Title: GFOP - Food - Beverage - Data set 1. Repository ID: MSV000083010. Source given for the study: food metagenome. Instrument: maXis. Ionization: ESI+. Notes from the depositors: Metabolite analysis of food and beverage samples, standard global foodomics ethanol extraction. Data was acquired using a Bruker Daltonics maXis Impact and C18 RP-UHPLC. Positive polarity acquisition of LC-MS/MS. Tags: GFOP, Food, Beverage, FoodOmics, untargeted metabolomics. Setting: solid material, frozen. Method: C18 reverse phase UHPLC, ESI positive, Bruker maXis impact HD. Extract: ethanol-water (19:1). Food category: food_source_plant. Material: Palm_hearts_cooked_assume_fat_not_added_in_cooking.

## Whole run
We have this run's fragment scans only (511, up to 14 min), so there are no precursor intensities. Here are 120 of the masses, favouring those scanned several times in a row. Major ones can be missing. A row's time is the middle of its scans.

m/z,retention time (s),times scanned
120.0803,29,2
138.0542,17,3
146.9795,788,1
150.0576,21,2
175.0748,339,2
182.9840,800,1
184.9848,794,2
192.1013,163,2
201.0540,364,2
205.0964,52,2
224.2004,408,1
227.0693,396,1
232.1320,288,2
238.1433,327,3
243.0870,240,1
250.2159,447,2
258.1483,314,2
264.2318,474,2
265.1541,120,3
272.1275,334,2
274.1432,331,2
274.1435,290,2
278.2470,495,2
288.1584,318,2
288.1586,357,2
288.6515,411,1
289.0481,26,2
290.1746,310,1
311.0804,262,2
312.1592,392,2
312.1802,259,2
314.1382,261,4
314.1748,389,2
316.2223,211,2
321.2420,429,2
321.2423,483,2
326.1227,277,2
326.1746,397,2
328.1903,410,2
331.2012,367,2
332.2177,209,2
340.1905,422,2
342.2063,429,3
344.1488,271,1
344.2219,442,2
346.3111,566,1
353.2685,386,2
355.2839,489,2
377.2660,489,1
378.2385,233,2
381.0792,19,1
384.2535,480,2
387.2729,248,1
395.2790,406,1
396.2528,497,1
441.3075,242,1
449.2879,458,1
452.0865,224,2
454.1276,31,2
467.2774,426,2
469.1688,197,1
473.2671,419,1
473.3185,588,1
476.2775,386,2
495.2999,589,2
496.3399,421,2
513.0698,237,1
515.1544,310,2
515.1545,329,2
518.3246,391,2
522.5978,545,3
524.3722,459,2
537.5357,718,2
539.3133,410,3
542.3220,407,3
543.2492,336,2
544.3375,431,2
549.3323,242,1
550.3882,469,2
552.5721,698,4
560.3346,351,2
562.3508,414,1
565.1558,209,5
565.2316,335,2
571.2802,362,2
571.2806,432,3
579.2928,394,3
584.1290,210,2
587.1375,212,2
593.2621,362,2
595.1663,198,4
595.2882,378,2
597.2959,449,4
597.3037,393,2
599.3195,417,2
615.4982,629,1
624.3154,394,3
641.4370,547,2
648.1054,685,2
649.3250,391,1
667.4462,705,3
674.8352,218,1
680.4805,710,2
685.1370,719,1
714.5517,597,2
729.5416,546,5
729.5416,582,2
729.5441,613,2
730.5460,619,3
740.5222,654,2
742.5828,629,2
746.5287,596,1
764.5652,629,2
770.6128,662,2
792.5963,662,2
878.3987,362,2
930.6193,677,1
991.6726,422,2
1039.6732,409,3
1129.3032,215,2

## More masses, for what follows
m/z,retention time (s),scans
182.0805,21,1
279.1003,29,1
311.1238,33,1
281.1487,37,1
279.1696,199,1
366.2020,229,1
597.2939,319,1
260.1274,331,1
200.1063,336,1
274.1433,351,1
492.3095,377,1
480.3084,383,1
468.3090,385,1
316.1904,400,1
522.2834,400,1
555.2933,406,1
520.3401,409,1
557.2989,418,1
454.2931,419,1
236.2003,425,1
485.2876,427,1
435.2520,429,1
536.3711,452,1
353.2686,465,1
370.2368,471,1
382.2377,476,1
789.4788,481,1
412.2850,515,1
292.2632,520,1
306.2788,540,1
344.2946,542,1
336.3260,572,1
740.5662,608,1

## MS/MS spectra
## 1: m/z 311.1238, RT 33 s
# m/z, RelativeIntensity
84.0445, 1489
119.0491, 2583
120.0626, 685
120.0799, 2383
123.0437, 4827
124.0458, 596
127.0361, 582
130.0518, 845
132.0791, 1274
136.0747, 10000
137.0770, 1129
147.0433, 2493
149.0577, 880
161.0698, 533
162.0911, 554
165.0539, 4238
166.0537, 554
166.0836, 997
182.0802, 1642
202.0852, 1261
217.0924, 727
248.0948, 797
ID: Formula C14H18N2O6, ion [M+H]+. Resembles Glutamyltyrosine (NC(CCC(O)=NC(Cc1ccc(O)cc1)C(=O)O)C(=O)O) but not peak for peak; possibly an isomer. Compound class: Organic acids and derivatives / Carboxylic acids and derivatives.
Peak assignments:
84.0445: C4H6NO+
119.0491: C8H7O+
123.0437: C7H7O2+
136.0747: C8H10NO+
147.0433: C9H7O2+
165.0539: C9H9O3+
182.0802: C9H12NO3+
202.0852: C12H12NO2+

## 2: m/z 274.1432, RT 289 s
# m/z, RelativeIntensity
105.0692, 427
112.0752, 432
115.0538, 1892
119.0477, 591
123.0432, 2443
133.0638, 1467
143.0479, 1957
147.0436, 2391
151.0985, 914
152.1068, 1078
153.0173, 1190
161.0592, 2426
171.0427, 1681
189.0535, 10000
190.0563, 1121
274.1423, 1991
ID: Tentatively O=C(C=CC=Cc1ccc(O)c(O)c1)N1CCCCC1 (C16H19NO3, [M+H]+).
Possible structures for C16H19NO3 [M+H]+ (probability):
O=C(C=CC=Cc1ccc(O)c(O)c1)N1CCCCC1, p=0.65
O=C(C=CC=Cc1cccc(O)c1O)N1CCCCC1 (in silico), p=0.03
other, p=0.32
Peak assignments:
105.0692: C8H9+
112.0752: C6H10NO+
115.0538: C9H7+
119.0477: C8H7O+
123.0432: C7H7O2+
133.0638: C9H9O+
143.0479: C10H7O+
147.0436: C9H7O2+
152.1068: C9H14NO+
161.0592: C10H9O2+
171.0427: C11H7O2+
189.0535: C11H9O3+
274.1423: C16H20NO3+ (precursor)

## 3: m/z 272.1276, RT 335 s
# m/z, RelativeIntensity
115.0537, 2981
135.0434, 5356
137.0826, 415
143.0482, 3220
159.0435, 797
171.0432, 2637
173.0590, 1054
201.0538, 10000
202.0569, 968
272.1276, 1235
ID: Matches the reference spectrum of Piperyline. Formula C16H17NO3, ion [M+H]+, structure O=C(C=CC=Cc1ccc2c(c1)OCO2)N1CCCC1. Compound class: Organoheterocyclic compounds > Benzodioxoles.
Peak assignments:
115.0537: C9H7+
135.0434: C8H7O2+
143.0482: C10H7O+
159.0435: C10H7O2+
171.0432: C11H7O2+
173.0590: C11H9O2+
201.0538: C12H9O3+
272.1276: C16H18NO3+ (precursor)

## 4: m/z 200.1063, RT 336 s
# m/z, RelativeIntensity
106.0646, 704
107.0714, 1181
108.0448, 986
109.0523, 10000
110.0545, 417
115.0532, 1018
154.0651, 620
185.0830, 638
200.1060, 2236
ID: Tentatively 3-(4-methylanilino)phenol, Cc1ccc(Nc2cccc(O)c2)cc1 or a related isomer (C13H13NO, [M+H]+). Class: Benzene and substituted derivatives.
Peak assignments:
106.0646: C7H8N+
107.0714: C7H9N+•
108.0448: C6H6NO+
109.0523: C6H7NO+•
115.0532: C9H7+
154.0651: C11H8N+
200.1060: C13H14NO+ (precursor)

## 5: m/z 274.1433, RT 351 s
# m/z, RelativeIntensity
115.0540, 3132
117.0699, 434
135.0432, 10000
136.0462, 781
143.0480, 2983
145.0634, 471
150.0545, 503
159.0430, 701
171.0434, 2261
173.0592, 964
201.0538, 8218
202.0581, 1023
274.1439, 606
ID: [M+H]+ of Piperlonguminine (C16H19NO3); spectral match. CC(C)CNC(=O)C=CC=Cc1ccc2c(c1)OCO2. Compound class: Organoheterocyclic compounds > Benzodioxoles.
Peak assignments:
115.0540: C9H7+
117.0699: C9H9+
135.0432: C8H7O2+
143.0480: C10H7O+
145.0634: C10H9O+
150.0545: C8H8NO2+
159.0430: C10H7O2+
171.0434: C11H7O2+
173.0592: C11H9O2+
201.0538: C12H9O3+
274.1439: C16H20NO3+ (precursor)

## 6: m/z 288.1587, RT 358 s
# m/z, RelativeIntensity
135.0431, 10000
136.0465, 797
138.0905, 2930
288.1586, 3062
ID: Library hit: Piperanine; C17H21NO3; [M+H]+; N1(C(=O)C=CCCc2ccc3c(c2)OCO3)CCCCC1. (Organoheterocyclic compounds / Benzodioxoles).
Peak assignments:
135.0431: C8H7O2+ methylenedioxybenzyl or methoxybenzoyl
138.0905: C8H12NO+
288.1586: C17H22NO3+ (precursor)

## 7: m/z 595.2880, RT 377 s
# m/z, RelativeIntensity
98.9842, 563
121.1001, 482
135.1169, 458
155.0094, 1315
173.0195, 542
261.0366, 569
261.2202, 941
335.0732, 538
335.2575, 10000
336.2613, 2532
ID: Likely the lipid LPI 18:3 (C27H47O12P, [M+H]+).
Peak assignments:
98.9842: H4O4P+
121.1001: C9H13+
135.1169: C10H15+
155.0094: C3H8O5P+
173.0195: C3H10O6P+
261.2202: C18H29O+
335.0732: C9H20O11P+
335.2575: C21H35O3+

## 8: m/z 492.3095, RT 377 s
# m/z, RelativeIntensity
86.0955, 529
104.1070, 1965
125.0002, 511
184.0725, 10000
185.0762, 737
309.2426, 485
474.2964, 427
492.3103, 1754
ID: LPC 16:2, C24H46NO7P, [M+H]+; lysophosphatidylcholine by its class-specific fragments.
Peak assignments:
86.0955: C5H12N+
104.1070: C5H14NO+
125.0002: C2H6O4P+
184.0725: C5H15NO4P+
309.2426: C19H33O3+
474.2964: C24H45NO6P+
492.3103: C24H47NO7P+ (precursor)

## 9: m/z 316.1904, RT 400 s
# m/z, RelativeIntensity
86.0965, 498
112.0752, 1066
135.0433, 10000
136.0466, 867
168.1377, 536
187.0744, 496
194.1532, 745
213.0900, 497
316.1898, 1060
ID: Formula C19H25NO3, ion [M+H]+. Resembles piperettine (O=C(CCCCC=Cc1ccc2c(c1)OCO2)N1CCCCC1) but not peak for peak; possibly an isomer. Belongs to Organoheterocyclic compounds > Benzodioxoles.
Peak assignments:
112.0752: C6H10NO+
135.0433: C8H7O2+
187.0744: C12H11O2+
194.1532: C12H20NO+
316.1898: C19H26NO3+ (precursor)

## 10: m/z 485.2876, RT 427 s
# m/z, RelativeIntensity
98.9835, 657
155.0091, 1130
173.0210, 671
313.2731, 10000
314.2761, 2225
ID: [M+H]+ of LPG 16:0, C22H45O9P; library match, given at the level the spectrum supports. Compound class: lysophosphatidylglycerol.
Peak assignments:
155.0091: C3H8O5P+
173.0210: C3H10O6P+
313.2731: C19H37O3+

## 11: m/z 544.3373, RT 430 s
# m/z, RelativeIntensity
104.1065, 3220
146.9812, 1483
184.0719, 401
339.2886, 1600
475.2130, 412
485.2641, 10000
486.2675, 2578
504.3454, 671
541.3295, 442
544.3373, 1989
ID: Level 3: C26H52NO7P | [M+Na]+ | LPC 18:1 or isomer. The chain is known only by its carbons and double bonds. (lysophosphatidylcholine).
Peak assignments:
104.1065: C5H14NO+
146.9812: C2H5NaO4P+
339.2886: C21H39O3+
485.2641: C23H43NaO7P+

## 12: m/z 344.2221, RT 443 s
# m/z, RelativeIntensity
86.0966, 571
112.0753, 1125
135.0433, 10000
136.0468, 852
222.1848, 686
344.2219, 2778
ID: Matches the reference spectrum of Piperolein B. Formula C21H29NO3, ion [M+H]+, structure C(CCCC=Cc1ccc2c(c1)OCO2)CCC(=O)N1CCCCC1. (Benzodioxoles).
Peak assignments:
86.0966: C5H12N+
112.0753: C6H10NO+
135.0433: C8H7O2+
222.1848: C14H24NO+
344.2219: C21H30NO3+ (precursor)

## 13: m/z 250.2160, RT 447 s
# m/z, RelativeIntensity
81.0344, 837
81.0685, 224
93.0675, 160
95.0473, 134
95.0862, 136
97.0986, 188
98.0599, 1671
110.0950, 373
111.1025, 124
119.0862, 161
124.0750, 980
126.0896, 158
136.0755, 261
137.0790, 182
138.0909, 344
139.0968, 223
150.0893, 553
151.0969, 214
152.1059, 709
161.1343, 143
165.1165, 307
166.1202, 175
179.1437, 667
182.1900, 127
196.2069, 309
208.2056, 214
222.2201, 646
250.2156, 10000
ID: Tentatively the lipid FA 12:2 amide of pyrrolidine (C16H27NO, [M+H]+).
Peak assignments:
81.0344: C5H5O+
81.0685: C6H9+
95.0862: C7H11+
98.0599: C5H8NO+
110.0950: C7H12N+
119.0862: C9H11+
124.0750: C7H10NO+
126.0896: C7H12NO+
136.0755: C8H10NO+
138.0909: C8H12NO+
152.1059: C9H14NO+
179.1437: C12H19O+
182.1900: C12H24N+
208.2056: C14H26N+
222.2201: C15H28N+
250.2156: C16H28NO+ (precursor)

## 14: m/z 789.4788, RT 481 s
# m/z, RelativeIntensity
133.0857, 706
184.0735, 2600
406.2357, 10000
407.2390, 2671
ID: [2M+Na]+ of C24H33NO3; probably guineensine, CC(C)CNC(=O)C=CC=CCCCCCCC=Cc1ccc2c(c1)OCO2 or a near isomer. Class: Benzodioxoles. This ion alone may not settle the call.

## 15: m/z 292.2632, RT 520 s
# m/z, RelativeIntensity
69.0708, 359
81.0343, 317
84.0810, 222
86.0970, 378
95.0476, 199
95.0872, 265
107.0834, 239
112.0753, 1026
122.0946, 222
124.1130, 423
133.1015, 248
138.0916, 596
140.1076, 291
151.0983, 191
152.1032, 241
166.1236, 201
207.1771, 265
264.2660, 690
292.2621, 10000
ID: Likely the lipid FA 14:2 amide of piperidine (C19H33NO, [M+H]+).
Peak assignments:
69.0708: C5H9+
81.0343: C5H5O+
84.0810: C5H10N+
86.0970: C5H12N+
95.0476: C6H7O+
112.0753: C6H10NO+
133.1015: C10H13+
138.0916: C8H12NO+
140.1076: C8H14NO+
151.0983: C9H13NO+•
264.2660: C18H34N+
292.2621: C19H34NO+ (precursor)

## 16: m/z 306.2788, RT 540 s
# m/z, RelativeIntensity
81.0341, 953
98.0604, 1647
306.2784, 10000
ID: Tentatively the lipid FA 16:2 amide of pyrrolidine (C20H35NO, [M+H]+). A better scan would help confirm this.
Peak assignments:
81.0341: C5H5O+
98.0604: C5H8NO+
306.2784: C20H36NO+ (precursor)

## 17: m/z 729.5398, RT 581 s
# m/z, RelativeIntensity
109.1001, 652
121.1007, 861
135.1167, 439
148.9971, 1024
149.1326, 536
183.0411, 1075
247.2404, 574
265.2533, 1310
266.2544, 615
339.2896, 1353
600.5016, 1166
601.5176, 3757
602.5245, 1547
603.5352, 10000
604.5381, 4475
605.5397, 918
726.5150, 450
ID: Tentatively CCCCCC=CCC=CCCCCCCCC(=O)OC(COC(=O)CCCCCCCCCCCCCCCCC)COP(=O)(O)OCC or a related isomer (C41H77O8P, [M+H]+).
Peak assignments:
109.1001: C8H13+
121.1007: C9H13+
135.1167: C10H15+
149.1326: C11H17+
183.0411: C5H12O5P+
247.2404: C18H31+
265.2533: C18H33O+
339.2896: C21H39O3+
601.5176: C39H69O4+
602.5245: C39H70O4+•
603.5352: C39H71O4+

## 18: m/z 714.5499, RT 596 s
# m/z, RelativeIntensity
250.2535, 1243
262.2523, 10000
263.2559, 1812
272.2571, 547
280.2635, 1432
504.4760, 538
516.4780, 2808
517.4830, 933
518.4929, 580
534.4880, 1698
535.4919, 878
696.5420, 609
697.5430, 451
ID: Tentatively the lipid HexCer 34:2;O3 (C40H75NO9, [M+H]+).
Peak assignments:
250.2535: C17H32N+
262.2523: C18H32N+
272.2571: C16H34NO2+
280.2635: C18H34NO+
504.4760: C33H62NO2+
516.4780: C34H62NO2+
518.4929: C34H64NO2+
534.4880: C34H64NO3+
696.5420: C40H74NO8+

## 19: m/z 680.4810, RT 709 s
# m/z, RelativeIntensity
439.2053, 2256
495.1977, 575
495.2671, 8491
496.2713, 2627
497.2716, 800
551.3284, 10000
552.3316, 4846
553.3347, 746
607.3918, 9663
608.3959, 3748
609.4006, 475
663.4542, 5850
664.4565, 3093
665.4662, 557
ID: Likely Tris(2,4-di-tert-butylphenyl)phosphate, CC(C)(C)c1ccc(OP(=O)(Oc2ccc(C(C)(C)C)cc2C(C)(C)C)Oc2ccc(C(C)(C)C)cc2C(C)(C)C)c(C(C)(C)C)c1 (C42H63O4P, [M+NH4]+). Class: Organic phosphoric acids and derivatives.
Possible structures for C42H63O4P [M+NH4]+ (probability):
Tris(2,4-di-tert-butylphenyl)phosphate, CC(C)(C)c1ccc(OP(=O)(Oc2ccc(C(C)(C)C)cc2C(C)(C)C)Oc2ccc(C(C)(C)C)cc2C(C)(C)C)c(C(C)(C)C)c1, p=0.80
other, p=0.20
Peak assignments:
495.2671: C30H40O4P+
551.3284: C34H48O4P+
607.3918: C38H56O4P+
663.4542: C42H64O4P+
664.4565: C42H65O4P+•

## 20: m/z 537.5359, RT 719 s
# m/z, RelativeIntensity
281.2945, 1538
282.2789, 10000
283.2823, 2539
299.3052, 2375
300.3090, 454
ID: Tentatively N-[2-(hexadecanoylamino)ethyl]hexadecanamide, CCCCCCCCCCCCCCCC(=O)NCCNC(=O)CCCCCCCCCCCCCCC or a related isomer (C34H68N2O2, [M+H]+). Class: Fatty Acyls.
Peak assignments:
281.2945: C18H37N2+
282.2789: C18H36NO+
299.3052: C18H39N2O+

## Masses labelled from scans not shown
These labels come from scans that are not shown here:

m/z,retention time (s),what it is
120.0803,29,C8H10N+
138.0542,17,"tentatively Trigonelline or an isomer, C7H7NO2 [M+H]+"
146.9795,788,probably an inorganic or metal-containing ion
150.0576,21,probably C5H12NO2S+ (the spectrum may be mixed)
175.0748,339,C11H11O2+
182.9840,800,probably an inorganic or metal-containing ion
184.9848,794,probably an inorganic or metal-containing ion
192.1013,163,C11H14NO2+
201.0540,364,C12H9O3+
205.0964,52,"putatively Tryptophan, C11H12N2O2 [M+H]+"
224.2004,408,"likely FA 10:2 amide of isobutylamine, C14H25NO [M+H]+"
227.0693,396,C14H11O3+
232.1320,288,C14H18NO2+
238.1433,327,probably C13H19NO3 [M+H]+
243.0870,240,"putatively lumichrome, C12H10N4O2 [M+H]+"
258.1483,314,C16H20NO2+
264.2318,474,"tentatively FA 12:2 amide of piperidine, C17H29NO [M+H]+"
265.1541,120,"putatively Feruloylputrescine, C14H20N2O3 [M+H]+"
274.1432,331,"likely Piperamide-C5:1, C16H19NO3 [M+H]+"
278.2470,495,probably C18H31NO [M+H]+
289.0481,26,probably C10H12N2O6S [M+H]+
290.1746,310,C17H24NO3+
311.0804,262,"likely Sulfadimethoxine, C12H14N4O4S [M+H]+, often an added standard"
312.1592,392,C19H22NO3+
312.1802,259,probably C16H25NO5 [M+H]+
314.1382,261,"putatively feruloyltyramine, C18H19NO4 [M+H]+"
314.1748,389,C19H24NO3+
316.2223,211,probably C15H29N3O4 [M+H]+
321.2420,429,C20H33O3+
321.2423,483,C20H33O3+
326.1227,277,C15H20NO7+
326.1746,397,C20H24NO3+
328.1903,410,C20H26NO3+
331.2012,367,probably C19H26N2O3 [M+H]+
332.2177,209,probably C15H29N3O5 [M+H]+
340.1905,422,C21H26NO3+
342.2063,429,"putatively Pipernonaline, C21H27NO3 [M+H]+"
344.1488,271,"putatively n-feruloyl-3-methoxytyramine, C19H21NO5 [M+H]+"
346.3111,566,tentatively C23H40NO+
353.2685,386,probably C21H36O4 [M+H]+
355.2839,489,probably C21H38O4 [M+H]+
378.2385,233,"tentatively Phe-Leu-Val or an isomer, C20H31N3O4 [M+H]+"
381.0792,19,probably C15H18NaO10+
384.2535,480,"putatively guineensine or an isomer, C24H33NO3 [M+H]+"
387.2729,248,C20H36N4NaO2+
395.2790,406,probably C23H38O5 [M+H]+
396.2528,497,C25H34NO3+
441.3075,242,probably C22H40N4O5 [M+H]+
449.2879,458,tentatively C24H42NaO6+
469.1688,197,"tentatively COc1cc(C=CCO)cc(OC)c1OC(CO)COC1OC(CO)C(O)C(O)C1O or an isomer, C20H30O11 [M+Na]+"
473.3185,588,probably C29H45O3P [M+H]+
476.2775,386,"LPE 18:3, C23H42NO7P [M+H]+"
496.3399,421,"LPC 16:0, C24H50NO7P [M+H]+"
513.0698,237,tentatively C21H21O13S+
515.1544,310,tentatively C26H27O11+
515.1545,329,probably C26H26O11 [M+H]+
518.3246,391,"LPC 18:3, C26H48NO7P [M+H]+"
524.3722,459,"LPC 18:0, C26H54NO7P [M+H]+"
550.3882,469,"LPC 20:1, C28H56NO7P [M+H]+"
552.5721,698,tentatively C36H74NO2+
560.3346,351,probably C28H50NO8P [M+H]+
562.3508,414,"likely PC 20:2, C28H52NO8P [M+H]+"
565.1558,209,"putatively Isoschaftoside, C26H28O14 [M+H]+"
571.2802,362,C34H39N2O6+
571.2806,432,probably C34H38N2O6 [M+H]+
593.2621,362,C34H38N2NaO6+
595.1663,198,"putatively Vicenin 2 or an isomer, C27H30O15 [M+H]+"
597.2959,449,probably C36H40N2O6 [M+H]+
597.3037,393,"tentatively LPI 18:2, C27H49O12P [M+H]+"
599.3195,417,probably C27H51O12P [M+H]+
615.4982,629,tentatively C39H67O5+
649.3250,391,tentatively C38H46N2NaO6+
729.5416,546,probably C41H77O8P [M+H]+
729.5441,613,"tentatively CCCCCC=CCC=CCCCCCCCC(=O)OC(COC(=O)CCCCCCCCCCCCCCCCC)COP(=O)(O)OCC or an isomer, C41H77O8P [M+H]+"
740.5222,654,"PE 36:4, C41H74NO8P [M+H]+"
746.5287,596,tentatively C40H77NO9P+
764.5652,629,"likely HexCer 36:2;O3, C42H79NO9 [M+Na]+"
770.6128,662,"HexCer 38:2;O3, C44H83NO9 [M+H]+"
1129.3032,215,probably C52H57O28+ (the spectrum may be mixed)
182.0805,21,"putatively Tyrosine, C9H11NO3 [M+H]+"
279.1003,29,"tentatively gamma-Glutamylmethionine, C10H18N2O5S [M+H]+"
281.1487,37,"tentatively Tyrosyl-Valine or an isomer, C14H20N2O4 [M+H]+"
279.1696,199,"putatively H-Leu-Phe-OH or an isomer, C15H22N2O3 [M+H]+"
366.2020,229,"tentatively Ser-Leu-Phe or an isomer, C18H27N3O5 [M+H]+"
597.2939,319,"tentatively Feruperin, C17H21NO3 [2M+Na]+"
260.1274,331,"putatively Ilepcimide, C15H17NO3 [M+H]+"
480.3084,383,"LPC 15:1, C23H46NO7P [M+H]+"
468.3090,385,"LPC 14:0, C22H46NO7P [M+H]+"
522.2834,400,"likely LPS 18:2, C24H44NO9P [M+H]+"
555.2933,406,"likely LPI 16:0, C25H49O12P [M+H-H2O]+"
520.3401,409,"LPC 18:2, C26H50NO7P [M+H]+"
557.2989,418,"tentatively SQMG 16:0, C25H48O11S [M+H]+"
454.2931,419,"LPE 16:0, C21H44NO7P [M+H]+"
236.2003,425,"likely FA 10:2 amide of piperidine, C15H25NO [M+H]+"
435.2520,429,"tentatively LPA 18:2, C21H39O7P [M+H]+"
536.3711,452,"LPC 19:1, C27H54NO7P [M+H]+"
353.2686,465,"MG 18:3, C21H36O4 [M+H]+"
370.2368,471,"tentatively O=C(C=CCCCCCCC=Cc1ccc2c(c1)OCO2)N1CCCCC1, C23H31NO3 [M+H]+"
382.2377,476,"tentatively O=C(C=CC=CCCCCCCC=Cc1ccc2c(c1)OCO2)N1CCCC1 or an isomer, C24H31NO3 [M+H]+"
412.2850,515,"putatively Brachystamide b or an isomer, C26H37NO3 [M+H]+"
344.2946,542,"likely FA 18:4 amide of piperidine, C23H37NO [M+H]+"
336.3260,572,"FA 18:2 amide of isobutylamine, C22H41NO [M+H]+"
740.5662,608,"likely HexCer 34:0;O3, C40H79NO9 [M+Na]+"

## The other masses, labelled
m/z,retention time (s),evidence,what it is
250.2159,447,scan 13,"tentatively FA 12:2 amide of pyrrolidine, C16H27NO [M+H]+"
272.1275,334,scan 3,"putatively Piperyline, C16H17NO3 [M+H]+"
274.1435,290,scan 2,"tentatively O=C(C=CC=Cc1ccc(O)c(O)c1)N1CCCCC1, C16H19NO3 [M+H]+"
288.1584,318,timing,probably [M+H]+ of the molecule that gives 597.2939 (tentatively Feruperin)
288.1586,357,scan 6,"putatively Piperanine, C17H21NO3 [M+H]+"
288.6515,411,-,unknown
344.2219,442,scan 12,"putatively Piperolein B, C21H29NO3 [M+H]+"
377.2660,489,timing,probably [M+Na]+ of the molecule that gives 355.2839 (C21H38O4)
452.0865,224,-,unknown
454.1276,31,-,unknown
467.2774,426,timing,probably [M+H-H2O]+ of the molecule that gives 485.2876 (putatively LPG 16:0)
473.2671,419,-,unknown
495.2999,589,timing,probably [M+Na]+ of the molecule that gives 473.3185 (C29H45O3P)
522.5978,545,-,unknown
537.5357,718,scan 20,"tentatively N-[2-(hexadecanoylamino)ethyl]hexadecanamide or an isomer, C34H68N2O2 [M+H]+, usually a lab contaminant"
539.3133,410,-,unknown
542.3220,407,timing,probably [M+Na]+ of the molecule that gives 520.3401 (LPC 18:2)
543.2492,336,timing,probably [2M+H]+ of the molecule that gives 272.1275 (putatively Piperyline)
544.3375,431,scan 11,"tentatively LPC 18:1 or an isomer, C26H52NO7P [M+Na]+"
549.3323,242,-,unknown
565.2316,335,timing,probably [2M+Na]+ of the molecule that gives 272.1275 (putatively Piperyline)
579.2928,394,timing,probably [M+H-H2O]+ of the molecule that gives 597.3037 (tentatively LPI 18:2)
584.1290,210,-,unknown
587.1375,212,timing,probably [M+Na]+ of the molecule that gives 565.1558 (putatively Isoschaftoside)
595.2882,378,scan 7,"likely LPI 18:3, C27H47O12P [M+H]+"
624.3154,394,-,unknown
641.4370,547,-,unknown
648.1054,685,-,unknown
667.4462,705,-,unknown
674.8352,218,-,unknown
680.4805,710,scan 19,"likely Tris(2,4-di-tert-butylphenyl)phosphate, C42H63O4P [M+NH4]+, usually a lab contaminant"
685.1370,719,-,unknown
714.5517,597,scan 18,"tentatively HexCer 34:2;O3, C40H75NO9 [M+H]+"
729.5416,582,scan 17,"tentatively CCCCCC=CCC=CCCCCCCCC(=O)OC(COC(=O)CCCCCCCCCCCCCCCCC)COP(=O)(O)OCC or an isomer, C41H77O8P [M+H]+"
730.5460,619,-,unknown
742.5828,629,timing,probably [M+H]+ of the molecule that gives 764.5652 (likely HexCer 36:2;O3)
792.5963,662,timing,probably [M+Na]+ of the molecule that gives 770.6128 (HexCer 38:2;O3)
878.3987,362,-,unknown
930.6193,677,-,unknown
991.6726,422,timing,probably [2M+H]+ of the molecule that gives 496.3399 (LPC 16:0)
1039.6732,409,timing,probably [2M+H]+ of the molecule that gives 520.3401 (LPC 18:2)
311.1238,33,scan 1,"tentatively Glutamyltyrosine or an isomer, C14H18N2O6 [M+H]+"
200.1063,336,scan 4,"tentatively 3-(4-methylanilino)phenol or an isomer, C13H13NO [M+H]+"
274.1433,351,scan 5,"putatively Piperlonguminine, C16H19NO3 [M+H]+"
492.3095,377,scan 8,"LPC 16:2, C24H46NO7P [M+H]+"
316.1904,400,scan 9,"tentatively piperettine or an isomer, C19H25NO3 [M+H]+"
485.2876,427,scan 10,"putatively LPG 16:0, C22H45O9P [M+H]+"
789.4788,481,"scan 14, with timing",probably [2M+Na]+ of the molecule that gives 384.2535 (putatively guineensine or an isomer)
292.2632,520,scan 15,"likely FA 14:2 amide of piperidine, C19H33NO [M+H]+"
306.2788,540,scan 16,"tentatively FA 16:2 amide of pyrrolidine, C20H35NO [M+H]+"

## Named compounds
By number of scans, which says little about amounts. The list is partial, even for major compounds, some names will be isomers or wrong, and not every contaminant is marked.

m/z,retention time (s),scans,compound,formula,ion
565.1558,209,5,putatively Isoschaftoside,C26H28O14,[M+H]+
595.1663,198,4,putatively Vicenin 2 or an isomer,C27H30O15,[M+H]+
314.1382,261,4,putatively feruloyltyramine,C18H19NO4,[M+H]+
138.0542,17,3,tentatively Trigonelline or an isomer,C7H7NO2,[M+H]+
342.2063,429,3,putatively Pipernonaline,C21H27NO3,[M+H]+
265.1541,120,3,putatively Feruloylputrescine,C14H20N2O3,[M+H]+
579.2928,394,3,tentatively LPI 18:2,C27H49O12P,probably [M+H-H2O]+
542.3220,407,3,LPC 18:2,C26H50NO7P,probably [M+Na]+
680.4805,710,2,"likely Tris(2,4-di-tert-butylphenyl)phosphate, usually a lab contaminant",C42H63O4P,[M+NH4]+
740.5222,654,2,PE 36:4,C41H74NO8P,[M+H]+
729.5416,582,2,tentatively CCCCCC=CCC=CCCCCCCCC(=O)OC(COC(=O)CCCCCCCCCCCCCCCCC)COP(=O)(O)OCC or an isomer,C41H77O8P,[M+H]+
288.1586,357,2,putatively Piperanine,C17H21NO3,[M+H]+
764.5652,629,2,likely HexCer 36:2;O3,C42H79NO9,[M+Na]+
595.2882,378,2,likely LPI 18:3,C27H47O12P,[M+H]+
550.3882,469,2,LPC 20:1,C28H56NO7P,[M+H]+
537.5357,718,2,"tentatively N-[2-(hexadecanoylamino)ethyl]hexadecanamide or an isomer, usually a lab contaminant",C34H68N2O2,[M+H]+
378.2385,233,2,tentatively Phe-Leu-Val or an isomer,C20H31N3O4,[M+H]+
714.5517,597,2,tentatively HexCer 34:2;O3,C40H75NO9,[M+H]+
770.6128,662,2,HexCer 38:2;O3,C44H83NO9,[M+H]+
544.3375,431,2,tentatively LPC 18:1 or an isomer,C26H52NO7P,[M+Na]+
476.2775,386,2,LPE 18:3,C23H42NO7P,[M+H]+
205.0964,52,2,putatively Tryptophan,C11H12N2O2,[M+H]+
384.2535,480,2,putatively guineensine or an isomer,C24H33NO3,[M+H]+
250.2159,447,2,tentatively FA 12:2 amide of pyrrolidine,C16H27NO,[M+H]+
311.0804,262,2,"likely Sulfadimethoxine, often an added standard",C12H14N4O4S,[M+H]+
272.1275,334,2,putatively Piperyline,C16H17NO3,[M+H]+
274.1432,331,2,likely Piperamide-C5:1,C16H19NO3,[M+H]+
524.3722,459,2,LPC 18:0,C26H54NO7P,[M+H]+
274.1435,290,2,tentatively O=C(C=CC=Cc1ccc(O)c(O)c1)N1CCCCC1,C16H19NO3,[M+H]+
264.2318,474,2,tentatively FA 12:2 amide of piperidine,C17H29NO,[M+H]+
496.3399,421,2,LPC 16:0,C24H50NO7P,[M+H]+
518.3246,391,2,LPC 18:3,C26H48NO7P,[M+H]+
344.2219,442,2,putatively Piperolein B,C21H29NO3,[M+H]+
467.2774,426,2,putatively LPG 16:0,C22H45O9P,probably [M+H-H2O]+
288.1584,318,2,tentatively Feruperin,C17H21NO3,probably [M+H]+
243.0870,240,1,putatively lumichrome,C12H10N4O2,[M+H]+
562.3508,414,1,likely PC 20:2,C28H52NO8P,[M+H]+
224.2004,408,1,likely FA 10:2 amide of isobutylamine,C14H25NO,[M+H]+
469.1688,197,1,tentatively COc1cc(C=CCO)cc(OC)c1OC(CO)COC1OC(CO)C(O)C(O)C1O or an isomer,C20H30O11,[M+Na]+
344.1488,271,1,putatively n-feruloyl-3-methoxytyramine,C19H21NO5,[M+H]+
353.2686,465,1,MG 18:3,C21H36O4,[M+H]+
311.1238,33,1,tentatively Glutamyltyrosine or an isomer,C14H18N2O6,[M+H]+
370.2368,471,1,tentatively O=C(C=CCCCCCCC=Cc1ccc2c(c1)OCO2)N1CCCCC1,C23H31NO3,[M+H]+
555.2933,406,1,likely LPI 16:0,C25H49O12P,[M+H-H2O]+
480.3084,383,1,LPC 15:1,C23H46NO7P,[M+H]+
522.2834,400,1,likely LPS 18:2,C24H44NO9P,[M+H]+
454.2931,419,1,LPE 16:0,C21H44NO7P,[M+H]+
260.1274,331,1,putatively Ilepcimide,C15H17NO3,[M+H]+
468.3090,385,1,LPC 14:0,C22H46NO7P,[M+H]+
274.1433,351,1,putatively Piperlonguminine,C16H19NO3,[M+H]+
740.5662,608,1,likely HexCer 34:0;O3,C40H79NO9,[M+Na]+
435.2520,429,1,tentatively LPA 18:2,C21H39O7P,[M+H]+
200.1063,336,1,tentatively 3-(4-methylanilino)phenol or an isomer,C13H13NO,[M+H]+
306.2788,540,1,tentatively FA 16:2 amide of pyrrolidine,C20H35NO,[M+H]+
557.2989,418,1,tentatively SQMG 16:0,C25H48O11S,[M+H]+
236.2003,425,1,likely FA 10:2 amide of piperidine,C15H25NO,[M+H]+
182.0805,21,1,putatively Tyrosine,C9H11NO3,[M+H]+
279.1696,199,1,putatively H-Leu-Phe-OH or an isomer,C15H22N2O3,[M+H]+
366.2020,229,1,tentatively Ser-Leu-Phe or an isomer,C18H27N3O5,[M+H]+
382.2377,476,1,tentatively O=C(C=CC=CCCCCCCC=Cc1ccc2c(c1)OCO2)N1CCCC1 or an isomer,C24H31NO3,[M+H]+
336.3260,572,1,FA 18:2 amide of isobutylamine,C22H41NO,[M+H]+
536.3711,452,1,LPC 19:1,C27H54NO7P,[M+H]+
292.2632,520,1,likely FA 14:2 amide of piperidine,C19H33NO,[M+H]+
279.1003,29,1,tentatively gamma-Glutamylmethionine,C10H18N2O5S,[M+H]+
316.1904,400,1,tentatively piperettine or an isomer,C19H25NO3,[M+H]+
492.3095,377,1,LPC 16:2,C24H46NO7P,[M+H]+
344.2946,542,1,likely FA 18:4 amide of piperidine,C23H37NO,[M+H]+
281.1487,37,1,tentatively Tyrosyl-Valine or an isomer,C14H20N2O4,[M+H]+
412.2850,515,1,putatively Brachystamide b or an isomer,C26H37NO3,[M+H]+